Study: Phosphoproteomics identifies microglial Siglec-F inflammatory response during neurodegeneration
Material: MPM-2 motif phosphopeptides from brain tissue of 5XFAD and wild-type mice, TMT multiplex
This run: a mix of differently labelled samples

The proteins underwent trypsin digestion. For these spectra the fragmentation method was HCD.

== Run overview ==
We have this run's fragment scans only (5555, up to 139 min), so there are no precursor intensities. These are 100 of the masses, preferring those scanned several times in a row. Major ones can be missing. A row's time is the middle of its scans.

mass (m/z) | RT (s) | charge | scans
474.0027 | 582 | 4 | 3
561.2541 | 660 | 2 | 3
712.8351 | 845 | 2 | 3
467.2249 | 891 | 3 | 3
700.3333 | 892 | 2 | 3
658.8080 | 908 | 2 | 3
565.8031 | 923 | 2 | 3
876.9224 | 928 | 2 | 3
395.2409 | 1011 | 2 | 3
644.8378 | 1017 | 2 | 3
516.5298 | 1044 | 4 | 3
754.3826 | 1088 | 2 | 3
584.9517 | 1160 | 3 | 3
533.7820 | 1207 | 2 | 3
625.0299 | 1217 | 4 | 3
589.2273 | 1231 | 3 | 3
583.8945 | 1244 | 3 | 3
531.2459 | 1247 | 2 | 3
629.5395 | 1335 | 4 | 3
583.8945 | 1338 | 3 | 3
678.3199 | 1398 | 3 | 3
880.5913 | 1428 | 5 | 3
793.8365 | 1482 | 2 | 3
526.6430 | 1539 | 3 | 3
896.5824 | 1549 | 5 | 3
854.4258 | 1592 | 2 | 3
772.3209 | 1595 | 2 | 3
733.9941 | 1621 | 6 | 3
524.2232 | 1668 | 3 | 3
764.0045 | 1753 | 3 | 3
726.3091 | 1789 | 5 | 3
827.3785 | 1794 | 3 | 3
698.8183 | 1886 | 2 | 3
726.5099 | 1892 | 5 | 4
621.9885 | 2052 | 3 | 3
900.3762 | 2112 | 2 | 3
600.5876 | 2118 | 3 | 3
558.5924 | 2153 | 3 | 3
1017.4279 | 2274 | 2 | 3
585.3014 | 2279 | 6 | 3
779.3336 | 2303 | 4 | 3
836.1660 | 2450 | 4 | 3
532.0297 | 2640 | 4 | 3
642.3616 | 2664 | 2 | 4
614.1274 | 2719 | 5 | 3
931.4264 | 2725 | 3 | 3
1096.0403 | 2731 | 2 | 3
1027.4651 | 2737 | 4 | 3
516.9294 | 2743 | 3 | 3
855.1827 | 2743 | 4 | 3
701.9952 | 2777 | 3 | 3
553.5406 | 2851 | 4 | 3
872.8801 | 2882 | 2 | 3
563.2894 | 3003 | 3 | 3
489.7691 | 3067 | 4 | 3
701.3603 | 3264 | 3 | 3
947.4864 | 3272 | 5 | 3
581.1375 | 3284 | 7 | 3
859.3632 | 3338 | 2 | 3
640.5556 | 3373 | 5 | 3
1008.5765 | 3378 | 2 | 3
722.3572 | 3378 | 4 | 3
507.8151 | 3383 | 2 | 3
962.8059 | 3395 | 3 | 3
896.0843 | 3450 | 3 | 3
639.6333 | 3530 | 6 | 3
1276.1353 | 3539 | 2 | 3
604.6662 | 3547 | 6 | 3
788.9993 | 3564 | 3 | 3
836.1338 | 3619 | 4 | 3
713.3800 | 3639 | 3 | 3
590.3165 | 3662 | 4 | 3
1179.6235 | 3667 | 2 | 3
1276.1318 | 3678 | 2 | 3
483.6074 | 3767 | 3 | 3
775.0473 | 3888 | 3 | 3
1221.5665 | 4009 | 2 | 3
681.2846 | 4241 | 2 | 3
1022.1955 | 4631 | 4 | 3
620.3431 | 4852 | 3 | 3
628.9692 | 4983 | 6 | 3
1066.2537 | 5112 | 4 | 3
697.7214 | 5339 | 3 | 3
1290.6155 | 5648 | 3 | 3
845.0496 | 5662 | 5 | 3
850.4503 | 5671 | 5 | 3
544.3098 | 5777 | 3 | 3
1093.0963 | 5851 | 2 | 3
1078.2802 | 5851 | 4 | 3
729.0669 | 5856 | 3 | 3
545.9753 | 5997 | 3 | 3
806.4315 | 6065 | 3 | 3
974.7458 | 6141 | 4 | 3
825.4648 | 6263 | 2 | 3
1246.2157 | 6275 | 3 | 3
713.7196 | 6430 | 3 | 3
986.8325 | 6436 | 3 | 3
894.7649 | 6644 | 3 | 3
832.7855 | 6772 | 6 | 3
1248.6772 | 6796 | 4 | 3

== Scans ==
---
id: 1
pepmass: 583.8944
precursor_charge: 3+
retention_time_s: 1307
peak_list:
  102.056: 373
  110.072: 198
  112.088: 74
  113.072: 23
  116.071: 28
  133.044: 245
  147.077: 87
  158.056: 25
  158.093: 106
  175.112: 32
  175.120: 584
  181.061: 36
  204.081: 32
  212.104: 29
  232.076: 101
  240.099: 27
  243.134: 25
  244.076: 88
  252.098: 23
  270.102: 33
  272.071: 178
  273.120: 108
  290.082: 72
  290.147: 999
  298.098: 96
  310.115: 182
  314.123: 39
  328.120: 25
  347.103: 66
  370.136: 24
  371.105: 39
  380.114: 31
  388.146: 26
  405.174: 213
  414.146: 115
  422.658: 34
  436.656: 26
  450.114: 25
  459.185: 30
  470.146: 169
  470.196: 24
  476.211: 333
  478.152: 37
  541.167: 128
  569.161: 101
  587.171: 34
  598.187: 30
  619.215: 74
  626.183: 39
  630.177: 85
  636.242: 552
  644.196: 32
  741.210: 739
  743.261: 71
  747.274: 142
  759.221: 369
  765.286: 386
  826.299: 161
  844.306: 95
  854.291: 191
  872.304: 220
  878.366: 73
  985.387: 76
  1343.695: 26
Best hit: EC(cam)C(cam)HGDLLEC(cam)ADDR
ID confidence: very strong, 99%
Ions assigned: {"a_1": 102.056, "imm. H": 110.072, "imm. R-NH3": 112.088, "imm. C(cam)": 133.044, "y_1-NH3": 158.093, "y_1": 175.120, "int(C(cam)A-CO)": 204.081, "int(C(cam)A)": 232.076, "int(LE)": 243.134, "int(C(cam)H-CO)": 270.102, "b_2-H2O": 272.071, "y_2-NH3": 273.120, "b_2": 290.082, "y_2": 290.147, "int(C(cam)H)": 298.098, "y_5-NH3^2": 310.115, "int(C(cam)AD)": 347.103, "b_6-H2O^2": 371.105, "b_6^2": 380.114, "y_3-NH3": 388.146, "y_3": 405.174, "b_7^2": 436.656, "b_3": 450.114, "y_4-NH3": 459.185, "int(C(cam)HGD)": 470.146, "y_4": 476.211, "b_4-H2O": 569.161, "b_4": 587.171, "y_5-NH3": 619.215, "b_5-H2O": 626.183, "y_5": 636.242, "b_5": 644.196, "b_6-H2O": 741.210, "y_6-H2O": 747.274, "b_6": 759.221, "y_6": 765.286, "a_7": 844.306, "b_7-H2O": 854.291, "b_7": 872.304, "y_7": 878.366, "b_8": 985.387}

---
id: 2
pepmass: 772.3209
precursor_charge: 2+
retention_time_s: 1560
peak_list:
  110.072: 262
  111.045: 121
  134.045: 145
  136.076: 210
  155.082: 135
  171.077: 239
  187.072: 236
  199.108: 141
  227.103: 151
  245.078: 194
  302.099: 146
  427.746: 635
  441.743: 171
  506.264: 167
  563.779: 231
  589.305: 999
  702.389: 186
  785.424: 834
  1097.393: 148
Best hit: (tmt)-ETEIT(ph)PEDGED
ID confidence: strong, 90%
Ions assigned: {"y_1": 134.045, "int(GE)": 187.072, "int(PE-CO)": 199.108, "int(PE)": 227.103, "y_2-H2O": 245.078, "y_3-H2O": 302.099, "b_3": 589.305, "b_4": 702.389, "b_5-H3PO4": 785.424}

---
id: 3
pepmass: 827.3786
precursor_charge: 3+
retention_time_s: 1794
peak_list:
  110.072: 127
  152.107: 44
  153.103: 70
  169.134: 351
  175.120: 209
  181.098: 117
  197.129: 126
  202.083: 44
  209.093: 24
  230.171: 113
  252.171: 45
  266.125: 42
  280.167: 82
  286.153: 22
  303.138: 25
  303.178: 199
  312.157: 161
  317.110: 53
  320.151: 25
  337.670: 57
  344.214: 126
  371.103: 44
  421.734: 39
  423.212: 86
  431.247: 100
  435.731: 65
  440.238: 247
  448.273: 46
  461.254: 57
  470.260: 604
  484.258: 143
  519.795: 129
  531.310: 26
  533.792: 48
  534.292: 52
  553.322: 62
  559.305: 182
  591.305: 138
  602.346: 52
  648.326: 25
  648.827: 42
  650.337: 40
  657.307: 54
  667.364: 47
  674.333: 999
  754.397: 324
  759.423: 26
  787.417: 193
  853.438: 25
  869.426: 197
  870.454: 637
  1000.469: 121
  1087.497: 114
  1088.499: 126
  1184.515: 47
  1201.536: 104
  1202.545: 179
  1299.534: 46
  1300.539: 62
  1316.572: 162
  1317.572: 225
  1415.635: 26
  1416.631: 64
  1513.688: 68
Best hit: (tmt)-NSQDIT(ph)PVDNSMDSNIHQR
ID confidence: very strong, 99%
Ions assigned: {"imm. H": 110.072, "int(PV-CO)": 169.134, "y_1": 175.120, "int(PV)": 197.129, "int(NS)": 202.083, "cleaved tag": 230.171, "int(HQ)": 266.125, "y_2-NH3": 286.153, "y_2": 303.178, "int(PVD)": 312.157, "int(DNS)": 317.110, "b_1": 344.214, "y_3-NH3": 423.212, "b_2": 431.247, "y_3": 440.238, "a_3": 531.310, "y_4": 553.322, "b_3": 559.305, "y_5-NH3": 650.337, "b_4-NH3": 657.307, "y_5": 667.364, "b_4": 674.333, "y_6": 754.397, "a_5": 759.423, "b_5": 787.417, "y_7": 869.426, "b_6-H3PO4": 870.454, "y_8": 1000.469, "y_9": 1087.497, "y_9 iso1": 1088.499, "y_10-NH3": 1184.515, "y_10": 1201.536, "y_11-NH3": 1299.534, "y_11-NH3 iso1": 1300.539, "y_11": 1316.572, "y_11 iso1": 1317.572, "y_12": 1415.635}

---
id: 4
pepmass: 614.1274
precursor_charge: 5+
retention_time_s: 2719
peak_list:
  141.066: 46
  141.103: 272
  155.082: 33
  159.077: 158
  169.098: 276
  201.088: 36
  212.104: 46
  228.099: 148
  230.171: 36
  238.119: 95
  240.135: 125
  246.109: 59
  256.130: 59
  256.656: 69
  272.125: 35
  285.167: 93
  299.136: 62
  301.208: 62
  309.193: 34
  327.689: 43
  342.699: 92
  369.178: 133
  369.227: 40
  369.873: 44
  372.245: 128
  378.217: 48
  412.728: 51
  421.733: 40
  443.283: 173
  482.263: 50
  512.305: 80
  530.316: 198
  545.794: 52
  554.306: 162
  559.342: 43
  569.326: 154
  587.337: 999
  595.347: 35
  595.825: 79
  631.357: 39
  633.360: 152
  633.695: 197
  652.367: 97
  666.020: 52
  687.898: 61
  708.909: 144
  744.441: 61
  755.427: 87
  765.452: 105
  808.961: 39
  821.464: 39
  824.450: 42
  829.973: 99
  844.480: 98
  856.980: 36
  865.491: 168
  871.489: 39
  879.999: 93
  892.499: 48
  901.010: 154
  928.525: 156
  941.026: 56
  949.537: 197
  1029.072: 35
Best hit: (tmt)-AAASGPASASAPAAEILLT(ph)PAREERPPR
ID confidence: very strong, 99%
Ions assigned: {"int(AS-H2O)": 141.066, "int(PA-CO)": 141.103, "int(GP)": 155.082, "int(AS)": 159.077, "int(PA)": 169.098, "int(AE)": 201.088, "int(SAS-H2O)": 228.099, "cleaved tag": 230.171, "int(PAS-H2O)": 238.119, "int(APA)": 240.135, "int(SAS)": 246.109, "int(PAS)": 256.130, "int(AAE)": 272.125, "b_1": 301.208, "y_5^2": 327.689, "int(PAAE)": 369.178, "y_3": 369.227, "y_9^3": 369.873, "b_2": 372.245, "b_3": 443.283, "int(PAAEI)": 482.263, "b_4-H2O": 512.305, "b_4": 530.316, "y_9-NH3^2": 545.794, "y_9^2": 554.306, "a_5": 559.342, "b_5-H2O": 569.326, "b_5": 587.337, "int(PAAEIL)": 595.347, "y_10-H3PO4^2": 595.825, "y_11-H3PO4^2": 652.367, "y_17^3": 666.020, "y_12-H3PO4^2": 708.909, "b_7": 755.427, "y_13-H3PO4^2": 765.452, "b_8-H2O": 824.450, "y_14-H3PO4^2": 829.973, "y_15-H3PO4^2": 865.491, "y_16-H3PO4^2": 901.010, "y_17-H3PO4^2": 949.537}

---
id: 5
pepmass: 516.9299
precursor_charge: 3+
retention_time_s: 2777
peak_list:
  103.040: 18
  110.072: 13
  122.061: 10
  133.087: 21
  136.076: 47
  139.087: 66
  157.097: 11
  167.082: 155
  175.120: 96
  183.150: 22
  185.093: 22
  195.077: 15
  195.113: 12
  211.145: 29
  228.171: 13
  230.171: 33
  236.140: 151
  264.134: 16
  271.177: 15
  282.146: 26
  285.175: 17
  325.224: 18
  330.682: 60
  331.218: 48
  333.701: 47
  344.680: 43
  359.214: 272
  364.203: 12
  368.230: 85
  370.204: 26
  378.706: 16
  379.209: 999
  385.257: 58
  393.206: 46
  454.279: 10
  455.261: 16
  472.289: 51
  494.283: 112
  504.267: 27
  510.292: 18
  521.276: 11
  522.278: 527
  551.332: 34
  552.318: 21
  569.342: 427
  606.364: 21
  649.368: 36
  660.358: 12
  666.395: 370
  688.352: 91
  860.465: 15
Best hit: (tmt)-EYPS(ph)PPPSPLR
ID confidence: very strong, 99%
Ions assigned: {"imm. Y": 136.076, "int(PS-CO)": 157.097, "int(PS-H2O)": 167.082, "y_1": 175.120, "int(PL-CO)": 183.150, "int(PS)": 185.093, "int(PP)": 195.113, "int(PL)": 211.145, "cleaved tag": 230.171, "int(PPS-H2O)": 264.134, "y_2-NH3": 271.177, "int(PPS)": 282.146, "y_5^2": 285.175, "a_1": 331.218, "y_6^2": 333.701, "b_1": 359.214, "y_3-NH3": 368.230, "y_3": 385.257, "y_4-H2O": 454.279, "y_4-NH3": 455.261, "y_4": 472.289, "a_2": 494.283, "b_2-H2O": 504.267, "b_2": 522.278, "y_5-H2O": 551.332, "y_5-NH3": 552.318, "y_5": 569.342, "y_6-NH3": 649.368, "y_6": 666.395, "b_4-H3PO4": 688.352}

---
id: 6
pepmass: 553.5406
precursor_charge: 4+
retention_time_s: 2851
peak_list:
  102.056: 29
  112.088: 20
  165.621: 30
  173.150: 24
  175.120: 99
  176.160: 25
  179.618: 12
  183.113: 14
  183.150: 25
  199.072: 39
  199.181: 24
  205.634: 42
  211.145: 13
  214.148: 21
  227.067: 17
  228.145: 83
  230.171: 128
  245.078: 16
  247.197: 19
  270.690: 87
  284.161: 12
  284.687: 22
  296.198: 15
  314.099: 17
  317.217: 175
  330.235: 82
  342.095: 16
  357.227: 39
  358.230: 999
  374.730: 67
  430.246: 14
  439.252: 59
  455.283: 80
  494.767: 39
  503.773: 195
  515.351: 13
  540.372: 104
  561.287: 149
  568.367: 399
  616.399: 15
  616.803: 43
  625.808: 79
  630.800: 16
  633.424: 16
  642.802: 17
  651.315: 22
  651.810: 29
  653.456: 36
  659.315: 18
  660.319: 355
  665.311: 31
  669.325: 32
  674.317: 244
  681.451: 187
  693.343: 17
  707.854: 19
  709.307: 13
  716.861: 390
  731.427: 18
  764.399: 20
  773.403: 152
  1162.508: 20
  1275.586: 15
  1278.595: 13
Best hit: (tmt)-QPLLLS(ph)EDEEDTK(tmt)R
ID confidence: very strong, 99%
Ions assigned: {"imm. E": 102.056, "imm. R-NH3": 112.088, "y_1": 175.120, "int(PL-CO)": 183.150, "int(PL)": 211.145, "int(ED-H2O)": 227.067, "cleaved tag": 230.171, "int(ED)": 245.078, "y_3^2": 317.217, "a_1": 330.235, "b_1": 358.230, "y_4^2": 374.730, "y_5-H2O^2": 430.246, "y_5^2": 439.252, "b_2": 455.283, "y_6-H2O^2": 494.767, "y_6^2": 503.773, "y_2-NH3": 515.351, "a_3": 540.372, "y_7^2": 561.287, "b_3": 568.367, "y_3-NH3": 616.399, "y_8-H2O^2": 616.803, "y_8^2": 625.808, "y_3": 633.424, "a_4": 653.456, "y_9-H3PO4^2": 660.319, "b_4": 681.451, "y_9^2": 709.307, "y_10-H3PO4^2": 716.861, "y_4-NH3": 731.427, "y_11-H3PO4^2": 773.403}

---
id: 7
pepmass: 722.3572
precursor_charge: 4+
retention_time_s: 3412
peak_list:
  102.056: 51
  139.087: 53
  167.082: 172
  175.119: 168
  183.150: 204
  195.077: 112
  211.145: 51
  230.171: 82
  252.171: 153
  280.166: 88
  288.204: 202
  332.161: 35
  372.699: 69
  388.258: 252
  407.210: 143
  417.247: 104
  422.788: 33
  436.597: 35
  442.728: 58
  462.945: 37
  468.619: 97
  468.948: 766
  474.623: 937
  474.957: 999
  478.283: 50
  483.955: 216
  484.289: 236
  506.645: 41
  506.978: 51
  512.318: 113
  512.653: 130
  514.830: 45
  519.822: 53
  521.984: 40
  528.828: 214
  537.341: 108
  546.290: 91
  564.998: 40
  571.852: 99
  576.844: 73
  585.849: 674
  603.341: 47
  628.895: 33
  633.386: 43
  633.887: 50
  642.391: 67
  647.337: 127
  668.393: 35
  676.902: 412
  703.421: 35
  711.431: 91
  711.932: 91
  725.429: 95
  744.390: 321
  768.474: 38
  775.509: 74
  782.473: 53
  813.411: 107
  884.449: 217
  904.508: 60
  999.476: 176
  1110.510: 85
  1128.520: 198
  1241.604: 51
Best hit: (tmt)-SK(tmt)TPPSNLS(ph)PIEDAS(ph)PTEELR
ID confidence: moderate, 75%
Competing matches: (tmt)-SK(tmt)TPPS(ph)NLSPIEDAS(ph)PTEELR - very weak, 20%
Ions assigned for the leading candidate: {"imm. E": 102.056, "y_1": 175.119, "int(PI-CO)": 183.150, "int(PI)": 211.145, "cleaved tag": 230.171, "y_2": 288.204, "y_6^2": 372.699, "b_3^2": 388.258, "y_7-H3PO4^2": 407.210, "y_3": 417.247, "y_8-H3PO4^2": 442.728, "b_6-H2O^2": 519.822, "b_6^2": 528.828, "y_4": 546.290, "b_7-H2O^2": 576.844, "b_7^2": 585.849, "b_8-H2O^2": 633.386, "b_8-H2O^2 iso1": 633.887, "b_8^2": 642.391, "y_5": 647.337, "b_9-H3PO4^2": 676.902, "b_10-H3PO4^2": 725.429, "y_6": 744.390, "b_3": 775.509, "y_7-H3PO4": 813.411, "y_8-H3PO4": 884.449, "y_9-H3PO4": 999.476, "y_10-H3PO4": 1128.520, "y_11-H3PO4": 1241.604}

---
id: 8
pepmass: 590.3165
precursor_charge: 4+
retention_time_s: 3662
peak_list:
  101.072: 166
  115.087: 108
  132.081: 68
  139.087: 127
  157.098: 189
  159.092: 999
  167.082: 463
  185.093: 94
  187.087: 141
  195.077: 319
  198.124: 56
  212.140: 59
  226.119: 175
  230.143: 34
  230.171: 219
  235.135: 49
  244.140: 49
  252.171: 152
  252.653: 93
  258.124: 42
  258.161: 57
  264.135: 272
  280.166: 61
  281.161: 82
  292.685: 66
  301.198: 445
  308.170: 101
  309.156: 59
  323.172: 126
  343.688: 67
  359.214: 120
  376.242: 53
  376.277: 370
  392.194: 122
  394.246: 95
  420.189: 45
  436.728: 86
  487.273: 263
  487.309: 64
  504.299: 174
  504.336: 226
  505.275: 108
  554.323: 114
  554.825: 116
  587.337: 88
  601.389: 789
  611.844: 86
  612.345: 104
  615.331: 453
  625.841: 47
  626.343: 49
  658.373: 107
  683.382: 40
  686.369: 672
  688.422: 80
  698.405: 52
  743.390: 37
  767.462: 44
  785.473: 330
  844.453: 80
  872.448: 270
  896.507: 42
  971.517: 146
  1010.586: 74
Best hit: (tmt)-EQQAWVIS(ph)PPQPSPQK(tmt)
ID confidence: very strong, 99%
Ions assigned: {"imm. Q": 101.072, "int(PS-CO)": 157.098, "imm. W": 159.092, "int(PS-H2O)": 167.082, "int(PS)": 185.093, "int(PQ-CO)": 198.124, "int(PQ)": 226.119, "cleaved tag": 230.171, "int(AW)": 258.124, "y_3-NH3^2": 292.685, "y_3^2": 301.198, "int(PPQ)": 323.172, "b_1": 359.214, "y_1": 376.277, "b_2": 487.273, "y_2-NH3": 487.309, "y_2": 504.336, "y_8^2": 554.323, "y_8^2 iso1": 554.825, "a_3": 587.337, "y_3": 601.389, "b_3": 615.331, "a_4": 658.373, "b_4": 686.369, "y_4": 688.422, "y_5-H2O": 767.462, "y_5": 785.473, "a_5": 844.453, "b_5": 872.448, "y_6-NH3": 896.507, "b_6": 971.517, "y_7": 1010.586}

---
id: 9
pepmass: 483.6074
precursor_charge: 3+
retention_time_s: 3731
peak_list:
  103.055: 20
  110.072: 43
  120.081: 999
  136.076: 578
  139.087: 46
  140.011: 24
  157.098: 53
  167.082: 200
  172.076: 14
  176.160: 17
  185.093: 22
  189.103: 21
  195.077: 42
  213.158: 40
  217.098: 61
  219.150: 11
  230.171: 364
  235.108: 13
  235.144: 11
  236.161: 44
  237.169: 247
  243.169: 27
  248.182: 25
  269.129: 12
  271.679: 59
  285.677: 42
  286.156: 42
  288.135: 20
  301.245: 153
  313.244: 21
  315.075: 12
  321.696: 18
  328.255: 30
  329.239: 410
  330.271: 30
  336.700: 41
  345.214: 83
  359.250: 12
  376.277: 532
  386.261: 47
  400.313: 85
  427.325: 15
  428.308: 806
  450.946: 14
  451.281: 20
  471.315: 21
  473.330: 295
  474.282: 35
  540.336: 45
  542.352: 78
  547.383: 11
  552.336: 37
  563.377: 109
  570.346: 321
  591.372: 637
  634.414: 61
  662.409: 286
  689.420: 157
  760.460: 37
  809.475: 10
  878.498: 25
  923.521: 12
Best hit: (tmt)-VVYAFS(ph)PK(tmt)
ID confidence: very strong, 99%
Ions assigned: {"imm. F": 120.081, "imm. Y": 136.076, "cleaved tag": 230.171, "int(YA)": 235.108, "y_2^2": 237.169, "y_3-H3PO4^2": 271.679, "a_1": 301.245, "int(FS(ph))": 315.075, "b_1": 329.239, "y_4-H3PO4^2": 345.214, "y_1-NH3": 359.250, "y_1": 376.277, "a_2": 400.313, "b_2": 428.308, "precursor-H3PO4^3": 450.946, "precursor-H3PO4^3 iso1": 451.281, "y_2": 473.330, "y_3-H3PO4": 542.352, "a_3": 563.377, "b_3": 591.372, "a_4": 634.414, "b_4": 662.409, "y_4-H3PO4": 689.420, "y_5-H3PO4": 760.460, "b_5": 809.475, "b_6-H3PO4": 878.498, "y_6-H3PO4": 923.521}

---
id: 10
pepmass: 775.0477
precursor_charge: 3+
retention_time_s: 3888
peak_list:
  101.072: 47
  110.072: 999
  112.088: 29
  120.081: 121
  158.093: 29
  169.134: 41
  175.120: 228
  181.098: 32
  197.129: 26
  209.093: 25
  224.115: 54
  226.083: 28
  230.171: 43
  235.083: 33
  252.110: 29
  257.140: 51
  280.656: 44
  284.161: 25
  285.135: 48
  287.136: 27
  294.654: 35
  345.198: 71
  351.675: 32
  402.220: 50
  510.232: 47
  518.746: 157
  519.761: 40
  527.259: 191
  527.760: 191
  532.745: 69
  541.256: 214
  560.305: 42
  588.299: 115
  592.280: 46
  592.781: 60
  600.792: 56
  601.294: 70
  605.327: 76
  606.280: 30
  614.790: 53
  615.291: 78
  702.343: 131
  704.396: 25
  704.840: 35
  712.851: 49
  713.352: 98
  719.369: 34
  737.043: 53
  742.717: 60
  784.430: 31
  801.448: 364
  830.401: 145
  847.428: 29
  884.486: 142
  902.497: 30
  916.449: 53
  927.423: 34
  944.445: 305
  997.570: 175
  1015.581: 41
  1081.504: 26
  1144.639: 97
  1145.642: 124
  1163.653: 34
Best hit: (tmt)-DGWNQNHFIT(ph)PVSTLER
ID confidence: very strong, 99%
Ions assigned: {"imm. Q": 101.072, "imm. H": 110.072, "imm. R-NH3": 112.088, "imm. F": 120.081, "y_1-NH3": 158.093, "int(PV-CO)": 169.134, "y_1": 175.120, "int(PV)": 197.129, "int(NH-CO)": 224.115, "cleaved tag": 230.171, "int(NH)": 252.110, "int(HF-CO)": 257.140, "int(PVS)": 284.161, "int(HF)": 285.135, "y_2-NH3": 287.136, "y_5-NH3^2": 294.654, "b_1": 345.198, "b_2": 402.220, "b_7-NH3^2": 532.745, "b_7^2": 541.256, "a_3": 560.305, "b_3": 588.299, "y_5": 605.327, "b_8-NH3^2": 606.280, "b_8^2": 614.790, "b_8^2 iso1": 615.291, "b_4": 702.343, "y_6": 704.396, "b_10-H3PO4^2": 712.851, "y_7": 801.448, "b_5": 830.401, "y_8-H3PO4": 884.486, "a_6": 916.449, "b_6-NH3": 927.423, "b_6": 944.445, "y_9-H3PO4": 997.570, "b_7": 1081.504, "y_10-H3PO4": 1144.639, "y_10-H3PO4 iso1": 1145.642}

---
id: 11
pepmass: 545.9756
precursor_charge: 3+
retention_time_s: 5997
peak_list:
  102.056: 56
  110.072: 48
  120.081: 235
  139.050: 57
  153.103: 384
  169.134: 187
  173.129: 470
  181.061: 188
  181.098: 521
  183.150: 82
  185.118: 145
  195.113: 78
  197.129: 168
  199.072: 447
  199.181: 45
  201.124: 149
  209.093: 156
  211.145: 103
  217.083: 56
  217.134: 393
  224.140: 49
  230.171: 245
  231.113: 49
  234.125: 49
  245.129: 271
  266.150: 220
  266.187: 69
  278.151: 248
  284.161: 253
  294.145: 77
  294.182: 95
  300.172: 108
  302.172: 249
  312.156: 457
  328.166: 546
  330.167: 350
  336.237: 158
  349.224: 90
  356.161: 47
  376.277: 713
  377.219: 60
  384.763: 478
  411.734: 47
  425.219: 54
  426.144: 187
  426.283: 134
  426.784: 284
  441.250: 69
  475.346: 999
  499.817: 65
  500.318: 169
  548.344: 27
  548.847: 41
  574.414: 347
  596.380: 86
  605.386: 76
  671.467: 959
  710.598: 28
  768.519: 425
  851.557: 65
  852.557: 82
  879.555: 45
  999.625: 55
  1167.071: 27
Best hit: (ac)-SSILPFT(ph)PPVVK(tmt)
ID confidence: very strong, 99%
Ions assigned: {"a_1": 102.056, "imm. F": 120.081, "int(PV-CO)": 169.134, "int(SI-CO)": 173.129, "int(LP-CO)": 183.150, "int(PP)": 195.113, "int(PV)": 197.129, "b_2-H2O": 199.072, "int(SI)": 201.124, "int(LP)": 211.145, "b_2": 217.083, "int(PF-CO)": 217.134, "cleaved tag": 230.171, "int(PF)": 245.129, "int(PPV)": 294.182, "a_3": 302.172, "b_3-H2O": 312.156, "b_3": 330.167, "y_4^2": 336.237, "y_1": 376.277, "y_5^2": 384.763, "int(PFT(ph))": 426.144, "y_6-H3PO4^2": 426.283, "y_2": 475.346, "y_7-H3PO4^2": 499.817, "y_8-H3PO4^2": 548.344, "y_3": 574.414, "y_4": 671.467, "y_5": 768.519, "y_6-H3PO4": 851.557}

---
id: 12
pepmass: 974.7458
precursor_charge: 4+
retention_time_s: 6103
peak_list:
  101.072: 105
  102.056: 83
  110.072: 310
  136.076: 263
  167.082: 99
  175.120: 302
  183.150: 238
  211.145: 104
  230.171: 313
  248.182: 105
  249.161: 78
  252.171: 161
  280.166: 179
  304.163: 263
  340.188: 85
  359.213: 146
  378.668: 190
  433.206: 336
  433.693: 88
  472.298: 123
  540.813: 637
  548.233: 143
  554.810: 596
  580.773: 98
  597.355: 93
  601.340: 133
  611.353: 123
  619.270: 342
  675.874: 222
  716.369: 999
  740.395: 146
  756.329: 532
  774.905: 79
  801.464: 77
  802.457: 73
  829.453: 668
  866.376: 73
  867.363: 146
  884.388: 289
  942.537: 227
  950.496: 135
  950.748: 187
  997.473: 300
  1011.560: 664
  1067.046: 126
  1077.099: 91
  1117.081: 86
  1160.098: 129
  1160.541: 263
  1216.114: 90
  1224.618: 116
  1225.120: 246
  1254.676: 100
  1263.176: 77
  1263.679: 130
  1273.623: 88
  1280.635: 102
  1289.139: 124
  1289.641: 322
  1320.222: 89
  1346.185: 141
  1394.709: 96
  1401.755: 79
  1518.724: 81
Best hit: (tmt)-ELEDLLS(ph)PLEESVK(tmt)EQSGTIYLQHADEER
ID confidence: very strong, 99%
Ions assigned: {"imm. Q": 101.072, "imm. E": 102.056, "imm. H": 110.072, "imm. Y": 136.076, "y_1": 175.120, "int(PL-CO)": 183.150, "int(PL)": 211.145, "cleaved tag": 230.171, "y_2": 304.163, "int(PLE)": 340.188, "b_1": 359.213, "y_6^2": 378.668, "y_3": 433.206, "y_7-H2O^2": 433.693, "b_2": 472.298, "y_4": 548.233, "y_9^2": 580.773, "b_3": 601.340, "y_5": 619.270, "b_4": 716.369, "y_6": 756.329, "a_5": 801.464, "b_5": 829.453, "y_7-H2O": 866.376, "y_7-NH3": 867.363, "y_7": 884.388, "b_6": 942.537, "y_8": 997.473, "b_7-H3PO4": 1011.560, "y_16^2": 1067.046, "b_15-NH3^2": 1117.081, "y_18^2": 1160.098, "y_9": 1160.541, "y_19-NH3^2": 1216.114, "y_19^2": 1224.618, "y_19^2 iso1": 1225.120, "b_19-H3PO4^2": 1263.176, "b_19-H3PO4^2 iso1": 1263.679, "y_10": 1273.623, "y_20-NH3^2": 1280.635, "y_20^2": 1289.139, "y_20^2 iso1": 1289.641, "y_13": 1518.724}

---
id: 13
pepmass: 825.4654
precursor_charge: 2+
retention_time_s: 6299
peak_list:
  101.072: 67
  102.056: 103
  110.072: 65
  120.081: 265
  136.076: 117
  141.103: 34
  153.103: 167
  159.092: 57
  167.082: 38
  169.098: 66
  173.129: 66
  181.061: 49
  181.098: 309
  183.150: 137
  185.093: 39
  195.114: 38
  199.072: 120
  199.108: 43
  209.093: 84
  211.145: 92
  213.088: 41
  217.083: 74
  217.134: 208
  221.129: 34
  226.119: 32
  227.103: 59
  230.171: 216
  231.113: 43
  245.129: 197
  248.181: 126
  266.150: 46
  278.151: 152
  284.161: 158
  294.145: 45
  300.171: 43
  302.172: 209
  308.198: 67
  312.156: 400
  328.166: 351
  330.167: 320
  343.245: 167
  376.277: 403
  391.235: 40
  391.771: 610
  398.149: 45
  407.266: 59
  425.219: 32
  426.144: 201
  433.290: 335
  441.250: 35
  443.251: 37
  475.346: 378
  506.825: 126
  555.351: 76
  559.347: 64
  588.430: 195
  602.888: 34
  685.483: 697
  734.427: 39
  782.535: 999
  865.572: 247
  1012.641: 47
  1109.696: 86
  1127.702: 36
Best hit: (ac)-SSILPFT(ph)PPIVK(tmt)
ID confidence: very strong, 99%
Ions assigned: {"a_1": 102.056, "imm. F": 120.081, "int(LP-CO)": 183.150, "int(PP)": 195.114, "b_2-H2O": 199.072, "int(LP)": 211.145, "b_2": 217.083, "int(PF-CO)": 217.134, "cleaved tag": 230.171, "int(PF)": 245.129, "a_3": 302.172, "int(PPI)": 308.198, "b_3-H2O": 312.156, "b_3": 330.167, "y_1": 376.277, "int(PPIV)": 407.266, "int(PFT(ph))": 426.144, "y_6-H3PO4^2": 433.290, "b_4": 443.251, "y_2": 475.346, "y_7-H3PO4^2": 506.825, "y_8-H3PO4^2": 555.351, "y_3": 588.430, "y_4": 685.483, "y_5": 782.535, "y_6-H3PO4": 865.572, "y_7-H3PO4": 1012.641, "y_8-H3PO4": 1109.696}

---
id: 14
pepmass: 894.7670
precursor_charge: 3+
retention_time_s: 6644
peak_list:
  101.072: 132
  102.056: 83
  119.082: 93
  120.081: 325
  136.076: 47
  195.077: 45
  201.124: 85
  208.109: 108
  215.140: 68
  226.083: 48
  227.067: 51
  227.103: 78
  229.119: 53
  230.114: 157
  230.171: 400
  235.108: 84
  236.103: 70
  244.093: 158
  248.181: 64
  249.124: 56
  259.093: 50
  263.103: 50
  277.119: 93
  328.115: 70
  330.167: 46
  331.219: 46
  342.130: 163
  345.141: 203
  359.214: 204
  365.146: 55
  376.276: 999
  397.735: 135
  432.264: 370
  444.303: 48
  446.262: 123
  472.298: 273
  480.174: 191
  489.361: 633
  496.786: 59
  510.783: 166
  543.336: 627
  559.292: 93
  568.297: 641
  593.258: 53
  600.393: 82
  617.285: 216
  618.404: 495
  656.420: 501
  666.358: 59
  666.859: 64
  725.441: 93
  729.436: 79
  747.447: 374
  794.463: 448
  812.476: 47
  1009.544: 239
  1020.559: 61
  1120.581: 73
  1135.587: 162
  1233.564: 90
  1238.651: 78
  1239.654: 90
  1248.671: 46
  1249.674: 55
Best hit: (tmt)-ELALS(ph)S(ph)PEDLTQDFEELK(tmt)
ID confidence: very strong, 98%
Ions assigned: {"imm. Q": 101.072, "imm. E": 102.056, "imm. F": 120.081, "int(DL-CO)": 201.124, "int(LT)": 215.140, "int(PE)": 227.103, "int(DL)": 229.119, "int(TQ)": 230.114, "cleaved tag": 230.171, "int(DF-CO)": 235.108, "int(QD)": 244.093, "int(FE-CO)": 249.124, "int(EE)": 259.093, "int(DF)": 263.103, "int(FE)": 277.119, "int(DLT)": 330.167, "a_1": 331.219, "int(PED)": 342.130, "int(TQD)": 345.141, "b_1": 359.214, "y_1": 376.276, "a_2": 444.303, "b_2": 472.298, "y_2": 489.361, "b_3": 543.336, "y_3-H2O": 600.393, "y_3": 618.404, "b_4": 656.420, "b_5-H3PO4": 725.441, "y_4-H2O": 729.436, "y_4": 747.447, "y_6": 1009.544, "y_7-NH3": 1120.581, "b_9-H3PO4": 1233.564, "y_8": 1238.651, "y_8 iso1": 1239.654}

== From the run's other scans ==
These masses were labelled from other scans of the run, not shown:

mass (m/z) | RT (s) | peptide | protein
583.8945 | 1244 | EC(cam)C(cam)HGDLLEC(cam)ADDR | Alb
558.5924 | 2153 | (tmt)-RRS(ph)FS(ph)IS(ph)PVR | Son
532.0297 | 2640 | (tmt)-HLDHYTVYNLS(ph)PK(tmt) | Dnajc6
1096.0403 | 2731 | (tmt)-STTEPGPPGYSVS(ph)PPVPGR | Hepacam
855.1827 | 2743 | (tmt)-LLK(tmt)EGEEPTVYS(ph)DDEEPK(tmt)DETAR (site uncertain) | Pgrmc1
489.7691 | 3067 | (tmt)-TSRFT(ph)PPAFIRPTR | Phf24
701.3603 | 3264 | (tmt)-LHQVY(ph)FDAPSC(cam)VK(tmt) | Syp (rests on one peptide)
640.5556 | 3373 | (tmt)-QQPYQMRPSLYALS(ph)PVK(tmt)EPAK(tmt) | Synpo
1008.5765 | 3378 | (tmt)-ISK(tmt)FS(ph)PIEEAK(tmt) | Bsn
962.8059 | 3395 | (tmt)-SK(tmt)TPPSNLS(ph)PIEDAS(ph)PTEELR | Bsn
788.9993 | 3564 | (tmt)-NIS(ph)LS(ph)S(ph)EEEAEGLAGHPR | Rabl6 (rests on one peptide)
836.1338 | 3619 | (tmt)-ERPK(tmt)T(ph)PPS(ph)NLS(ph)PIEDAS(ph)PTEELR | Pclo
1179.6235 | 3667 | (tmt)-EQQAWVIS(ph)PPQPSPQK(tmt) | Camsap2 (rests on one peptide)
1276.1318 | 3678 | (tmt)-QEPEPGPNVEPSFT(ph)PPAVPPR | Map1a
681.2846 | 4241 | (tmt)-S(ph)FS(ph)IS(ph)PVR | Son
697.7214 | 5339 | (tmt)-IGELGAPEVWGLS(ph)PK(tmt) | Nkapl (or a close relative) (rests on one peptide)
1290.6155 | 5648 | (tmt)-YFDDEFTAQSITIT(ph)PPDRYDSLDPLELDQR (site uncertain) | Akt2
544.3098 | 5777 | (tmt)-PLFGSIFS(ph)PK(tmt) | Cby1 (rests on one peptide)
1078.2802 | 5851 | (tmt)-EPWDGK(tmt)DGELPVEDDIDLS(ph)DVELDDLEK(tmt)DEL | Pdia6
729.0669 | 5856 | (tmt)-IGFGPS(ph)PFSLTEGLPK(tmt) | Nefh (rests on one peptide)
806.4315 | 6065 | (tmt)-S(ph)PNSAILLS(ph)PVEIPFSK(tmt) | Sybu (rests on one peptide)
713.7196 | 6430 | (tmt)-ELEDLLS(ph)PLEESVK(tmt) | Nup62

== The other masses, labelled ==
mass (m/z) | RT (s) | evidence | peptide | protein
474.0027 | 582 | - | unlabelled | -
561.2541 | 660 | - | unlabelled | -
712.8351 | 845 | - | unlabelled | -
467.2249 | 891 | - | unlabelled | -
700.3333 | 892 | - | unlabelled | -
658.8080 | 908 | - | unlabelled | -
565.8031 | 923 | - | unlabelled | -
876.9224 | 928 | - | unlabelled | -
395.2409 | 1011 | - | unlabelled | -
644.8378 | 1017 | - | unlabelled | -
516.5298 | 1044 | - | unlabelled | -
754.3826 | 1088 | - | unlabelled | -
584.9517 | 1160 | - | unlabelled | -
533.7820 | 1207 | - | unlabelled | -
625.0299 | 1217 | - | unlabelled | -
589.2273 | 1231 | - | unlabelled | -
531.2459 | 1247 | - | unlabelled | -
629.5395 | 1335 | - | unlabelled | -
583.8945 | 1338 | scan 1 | EC(cam)C(cam)HGDLLEC(cam)ADDR | Alb
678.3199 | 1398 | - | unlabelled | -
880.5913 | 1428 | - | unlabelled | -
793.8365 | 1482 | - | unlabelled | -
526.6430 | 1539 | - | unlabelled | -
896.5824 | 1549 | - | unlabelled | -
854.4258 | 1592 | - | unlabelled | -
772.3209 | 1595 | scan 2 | (tmt)-ETEIT(ph)PEDGED | Epb41l3
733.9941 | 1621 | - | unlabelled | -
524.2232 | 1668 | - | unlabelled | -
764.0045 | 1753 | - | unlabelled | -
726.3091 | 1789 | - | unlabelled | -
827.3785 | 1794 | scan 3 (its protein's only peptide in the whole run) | (tmt)-NSQDIT(ph)PVDNSMDSNIHQR | Neo1 (rests on one peptide)
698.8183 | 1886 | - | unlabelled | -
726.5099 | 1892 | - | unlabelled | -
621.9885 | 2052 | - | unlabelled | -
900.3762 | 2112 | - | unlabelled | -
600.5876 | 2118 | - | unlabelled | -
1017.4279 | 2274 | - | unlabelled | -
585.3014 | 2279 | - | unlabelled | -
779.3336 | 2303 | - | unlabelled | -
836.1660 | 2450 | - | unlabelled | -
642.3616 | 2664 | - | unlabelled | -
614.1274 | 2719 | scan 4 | (tmt)-AAASGPASASAPAAEILLT(ph)PAREERPPR | Itm2c
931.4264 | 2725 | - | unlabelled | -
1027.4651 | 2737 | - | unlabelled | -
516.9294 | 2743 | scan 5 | (tmt)-EYPS(ph)PPPSPLR | Tanc2
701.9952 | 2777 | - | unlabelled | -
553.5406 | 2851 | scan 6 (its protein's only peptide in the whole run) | (tmt)-QPLLLS(ph)EDEEDTK(tmt)R | Eif3c (rests on one peptide)
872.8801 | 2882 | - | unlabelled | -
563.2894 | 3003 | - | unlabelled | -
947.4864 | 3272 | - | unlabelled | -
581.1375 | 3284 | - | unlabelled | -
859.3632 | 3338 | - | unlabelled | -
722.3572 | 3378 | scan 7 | (tmt)-SK(tmt)TPPSNLS(ph)PIEDAS(ph)PTEELR (site uncertain) | Bsn
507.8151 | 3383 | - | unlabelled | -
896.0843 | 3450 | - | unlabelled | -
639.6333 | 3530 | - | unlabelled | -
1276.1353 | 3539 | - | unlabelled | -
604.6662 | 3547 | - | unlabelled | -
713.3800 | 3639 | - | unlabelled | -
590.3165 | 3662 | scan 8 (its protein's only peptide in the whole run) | (tmt)-EQQAWVIS(ph)PPQPSPQK(tmt) | Camsap2 (rests on one peptide)
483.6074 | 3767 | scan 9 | (tmt)-VVYAFS(ph)PK(tmt) | Arhgap32
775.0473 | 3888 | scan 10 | (tmt)-DGWNQNHFIT(ph)PVSTLER | Pkp4
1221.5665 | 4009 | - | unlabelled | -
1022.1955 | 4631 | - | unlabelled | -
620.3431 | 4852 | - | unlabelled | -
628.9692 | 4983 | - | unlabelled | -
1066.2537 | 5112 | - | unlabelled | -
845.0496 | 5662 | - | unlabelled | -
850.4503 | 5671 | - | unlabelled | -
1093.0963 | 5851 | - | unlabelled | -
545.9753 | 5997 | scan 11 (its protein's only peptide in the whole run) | (ac)-SSILPFT(ph)PPVVK(tmt) | Smad2 (rests on one peptide)
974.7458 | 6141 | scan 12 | (tmt)-ELEDLLS(ph)PLEESVK(tmt)EQSGTIYLQHADEER | Nup62
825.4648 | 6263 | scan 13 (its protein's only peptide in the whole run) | (ac)-SSILPFT(ph)PPIVK(tmt) | Smad3 (rests on one peptide)
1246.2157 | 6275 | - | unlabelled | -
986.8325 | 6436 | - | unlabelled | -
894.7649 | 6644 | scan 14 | (tmt)-ELALS(ph)S(ph)PEDLTQDFEELK(tmt) | Map1a
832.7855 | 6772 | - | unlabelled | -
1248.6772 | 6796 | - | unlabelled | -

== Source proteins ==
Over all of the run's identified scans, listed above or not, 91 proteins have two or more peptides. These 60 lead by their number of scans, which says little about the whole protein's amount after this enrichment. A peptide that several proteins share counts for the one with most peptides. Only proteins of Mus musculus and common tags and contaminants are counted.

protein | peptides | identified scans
Microtubule-associated protein 1A (Map1a, Q9QYR6) | 9 | 92
Protein bassoon (Bsn, O88737) | 13 | 90
Myosin-10 (Myh10, Q61879) | 3 | 52
Microtubule-associated protein 1B (Map1b, P14873) | 7 | 48
Ankyrin-2 (Ank2, Q8C8R3) | 6 | 45
Synaptopodin (Synpo, Q8CC35) | 3 | 39
Membrane-associated progesterone receptor component 1 (Pgrmc1, O55022) | 5 | 31
Hepatocyte growth factor-regulated tyrosine kinase substrate (Hgs, Q99LI8) | 2 | 22
Protein kinase C gamma type (Prkcg, P63318) | 2 | 20
Auxilin (Dnajc6, Q80TZ3) | 2 | 20
Protein piccolo (Pclo, Q9QYX7) | 5 | 19
2',3'-cyclic-nucleotide 3'-phosphodiesterase (Cnp, P16330) | 4 | 19
Protein TANC2 (Tanc2, A2A690) | 3 | 18
Isoform 2 of Neural cell adhesion molecule 1 (Ncam1, P13595-2) | 3 | 18
Cyclic AMP-dependent transcription factor ATF-2 (Atf2, P16951) | 2 | 17
Disks large homolog 2 (Dlg2, Q91XM9) | 2 | 16
Oxidation resistance protein 1 (Oxr1, Q4KMM3) | 2 | 16
Disks large-associated protein 2 (Dlgap2, Q8BJ42) | 2 | 15
Nuclear pore glycoprotein p62 (Nup62, Q63850) | 2 | 15
Integral membrane protein 2C (Itm2c, Q91VK4) | 4 | 14
DNA topoisomerase 2-beta (Top2b, Q64511) | 3 | 14
Caskin-1 (Caskin1, Q6P9K8) | 2 | 14
Hepatic and glial cell adhesion molecule (Hepacam, Q640R3) | 2 | 14
Protein disulfide-isomerase A6 (Pdia6, Q922R8) | 3 | 13
Protein SON (Son, Q9QX47) | 3 | 13
STE20/SPS1-related proline-alanine-rich protein kinase (Stk39, Q9Z1W9) | 2 | 13
Protein RUFY3 (Rufy3, Q9D394) | 2 | 13
Microtubule-associated protein 2 (Map2, P20357) | 2 | 13
Membrane-associated progesterone receptor component 2 (Pgrmc2, Q80UU9) | 2 | 13
Syntaxin-binding protein 5-like (Stxbp5l, Q5DQR4) | 2 | 12
Glycogen synthase kinase-3 beta (Gsk3b, Q9WV60) | 2 | 12
Reticulon-4 (Rtn4, Q99P72) | 2 | 12
Tubulin-folding cofactor B (Tbcb, Q9D1E6) | 3 | 11
RAC-gamma serine/threonine-protein kinase (Akt3, Q9WUA6) | 2 | 11
ADP-ribosylation factor GTPase-activating protein 1 (Arfgap1, Q9EPJ9) | 2 | 11
Reticulon-3 (Rtn3, Q9ES97) | 2 | 11
PHD finger protein 24 (Phf24, Q80TL4) | 2 | 11
Stathmin (Stmn1, P54227) | 3 | 10
Bisphosphoglycerate mutase (Bpgm, P15327) | 2 | 10
Dual specificity calcium/calmodulin-dependent 3',5'-cyclic nucleotide phosphodiesterase 1B (Pde1b, Q01065) | 2 | 10
Protein kinase C beta type (Prkcb, P68404) | 3 | 9
Neural cell adhesion molecule 2 (Ncam2, O35136) | 3 | 9
RAC-beta serine/threonine-protein kinase (Akt2, Q60823) | 2 | 9
SH3-containing GRB2-like protein 3-interacting protein 1 (Sgip1, Q8VD37) | 2 | 9
Disks large-associated protein 4 (Dlgap4, B1AZP2) | 2 | 9
[F-actin]-monooxygenase MICAL3 (Mical3, Q8CJ19) | 3 | 8
Rho GTPase-activating protein 32 (Arhgap32, Q811P8) | 3 | 8
Band 4.1-like protein 1 (Epb41l1, Q9Z2H5) | 2 | 8
Kinesin heavy chain isoform 5C (Kif5c, P28738) | 2 | 8
Arf-GAP with SH3 domain, ANK repeat and PH domain-containing protein 1 (Asap1, Q9QWY8) | 2 | 7
Calcium-activated potassium channel subunit alpha-1 (Kcnma1, Q08460) | 2 | 7
Ubiquitin-like modifier-activating enzyme 1 (Uba1, Q02053) | 2 | 7
Apical junction component 1 homolog (Ajm1, A2AJA9) | 2 | 6
Synapsin-1 (Syn1, O88935) (or a close relative) | 2 | 6
Sodium channel protein type 2 subunit alpha (Scn2a, B1AWN6) | 2 | 6
Protein FAM171A2 (Fam171a2, A2A699) | 2 | 6
Vacuolar protein sorting-associated protein 51 homolog (Vps51, Q3UVL4) | 2 | 6
Band 4.1-like protein 3 (Epb41l3, Q9WV92) | 4 | 5
Non-selective voltage-gated ion channel VDAC1 (Vdac1, Q60932) | 3 | 5
Tubulin alpha-1A chain (Tuba1a, P68369) (or a close relative) | 3 | 5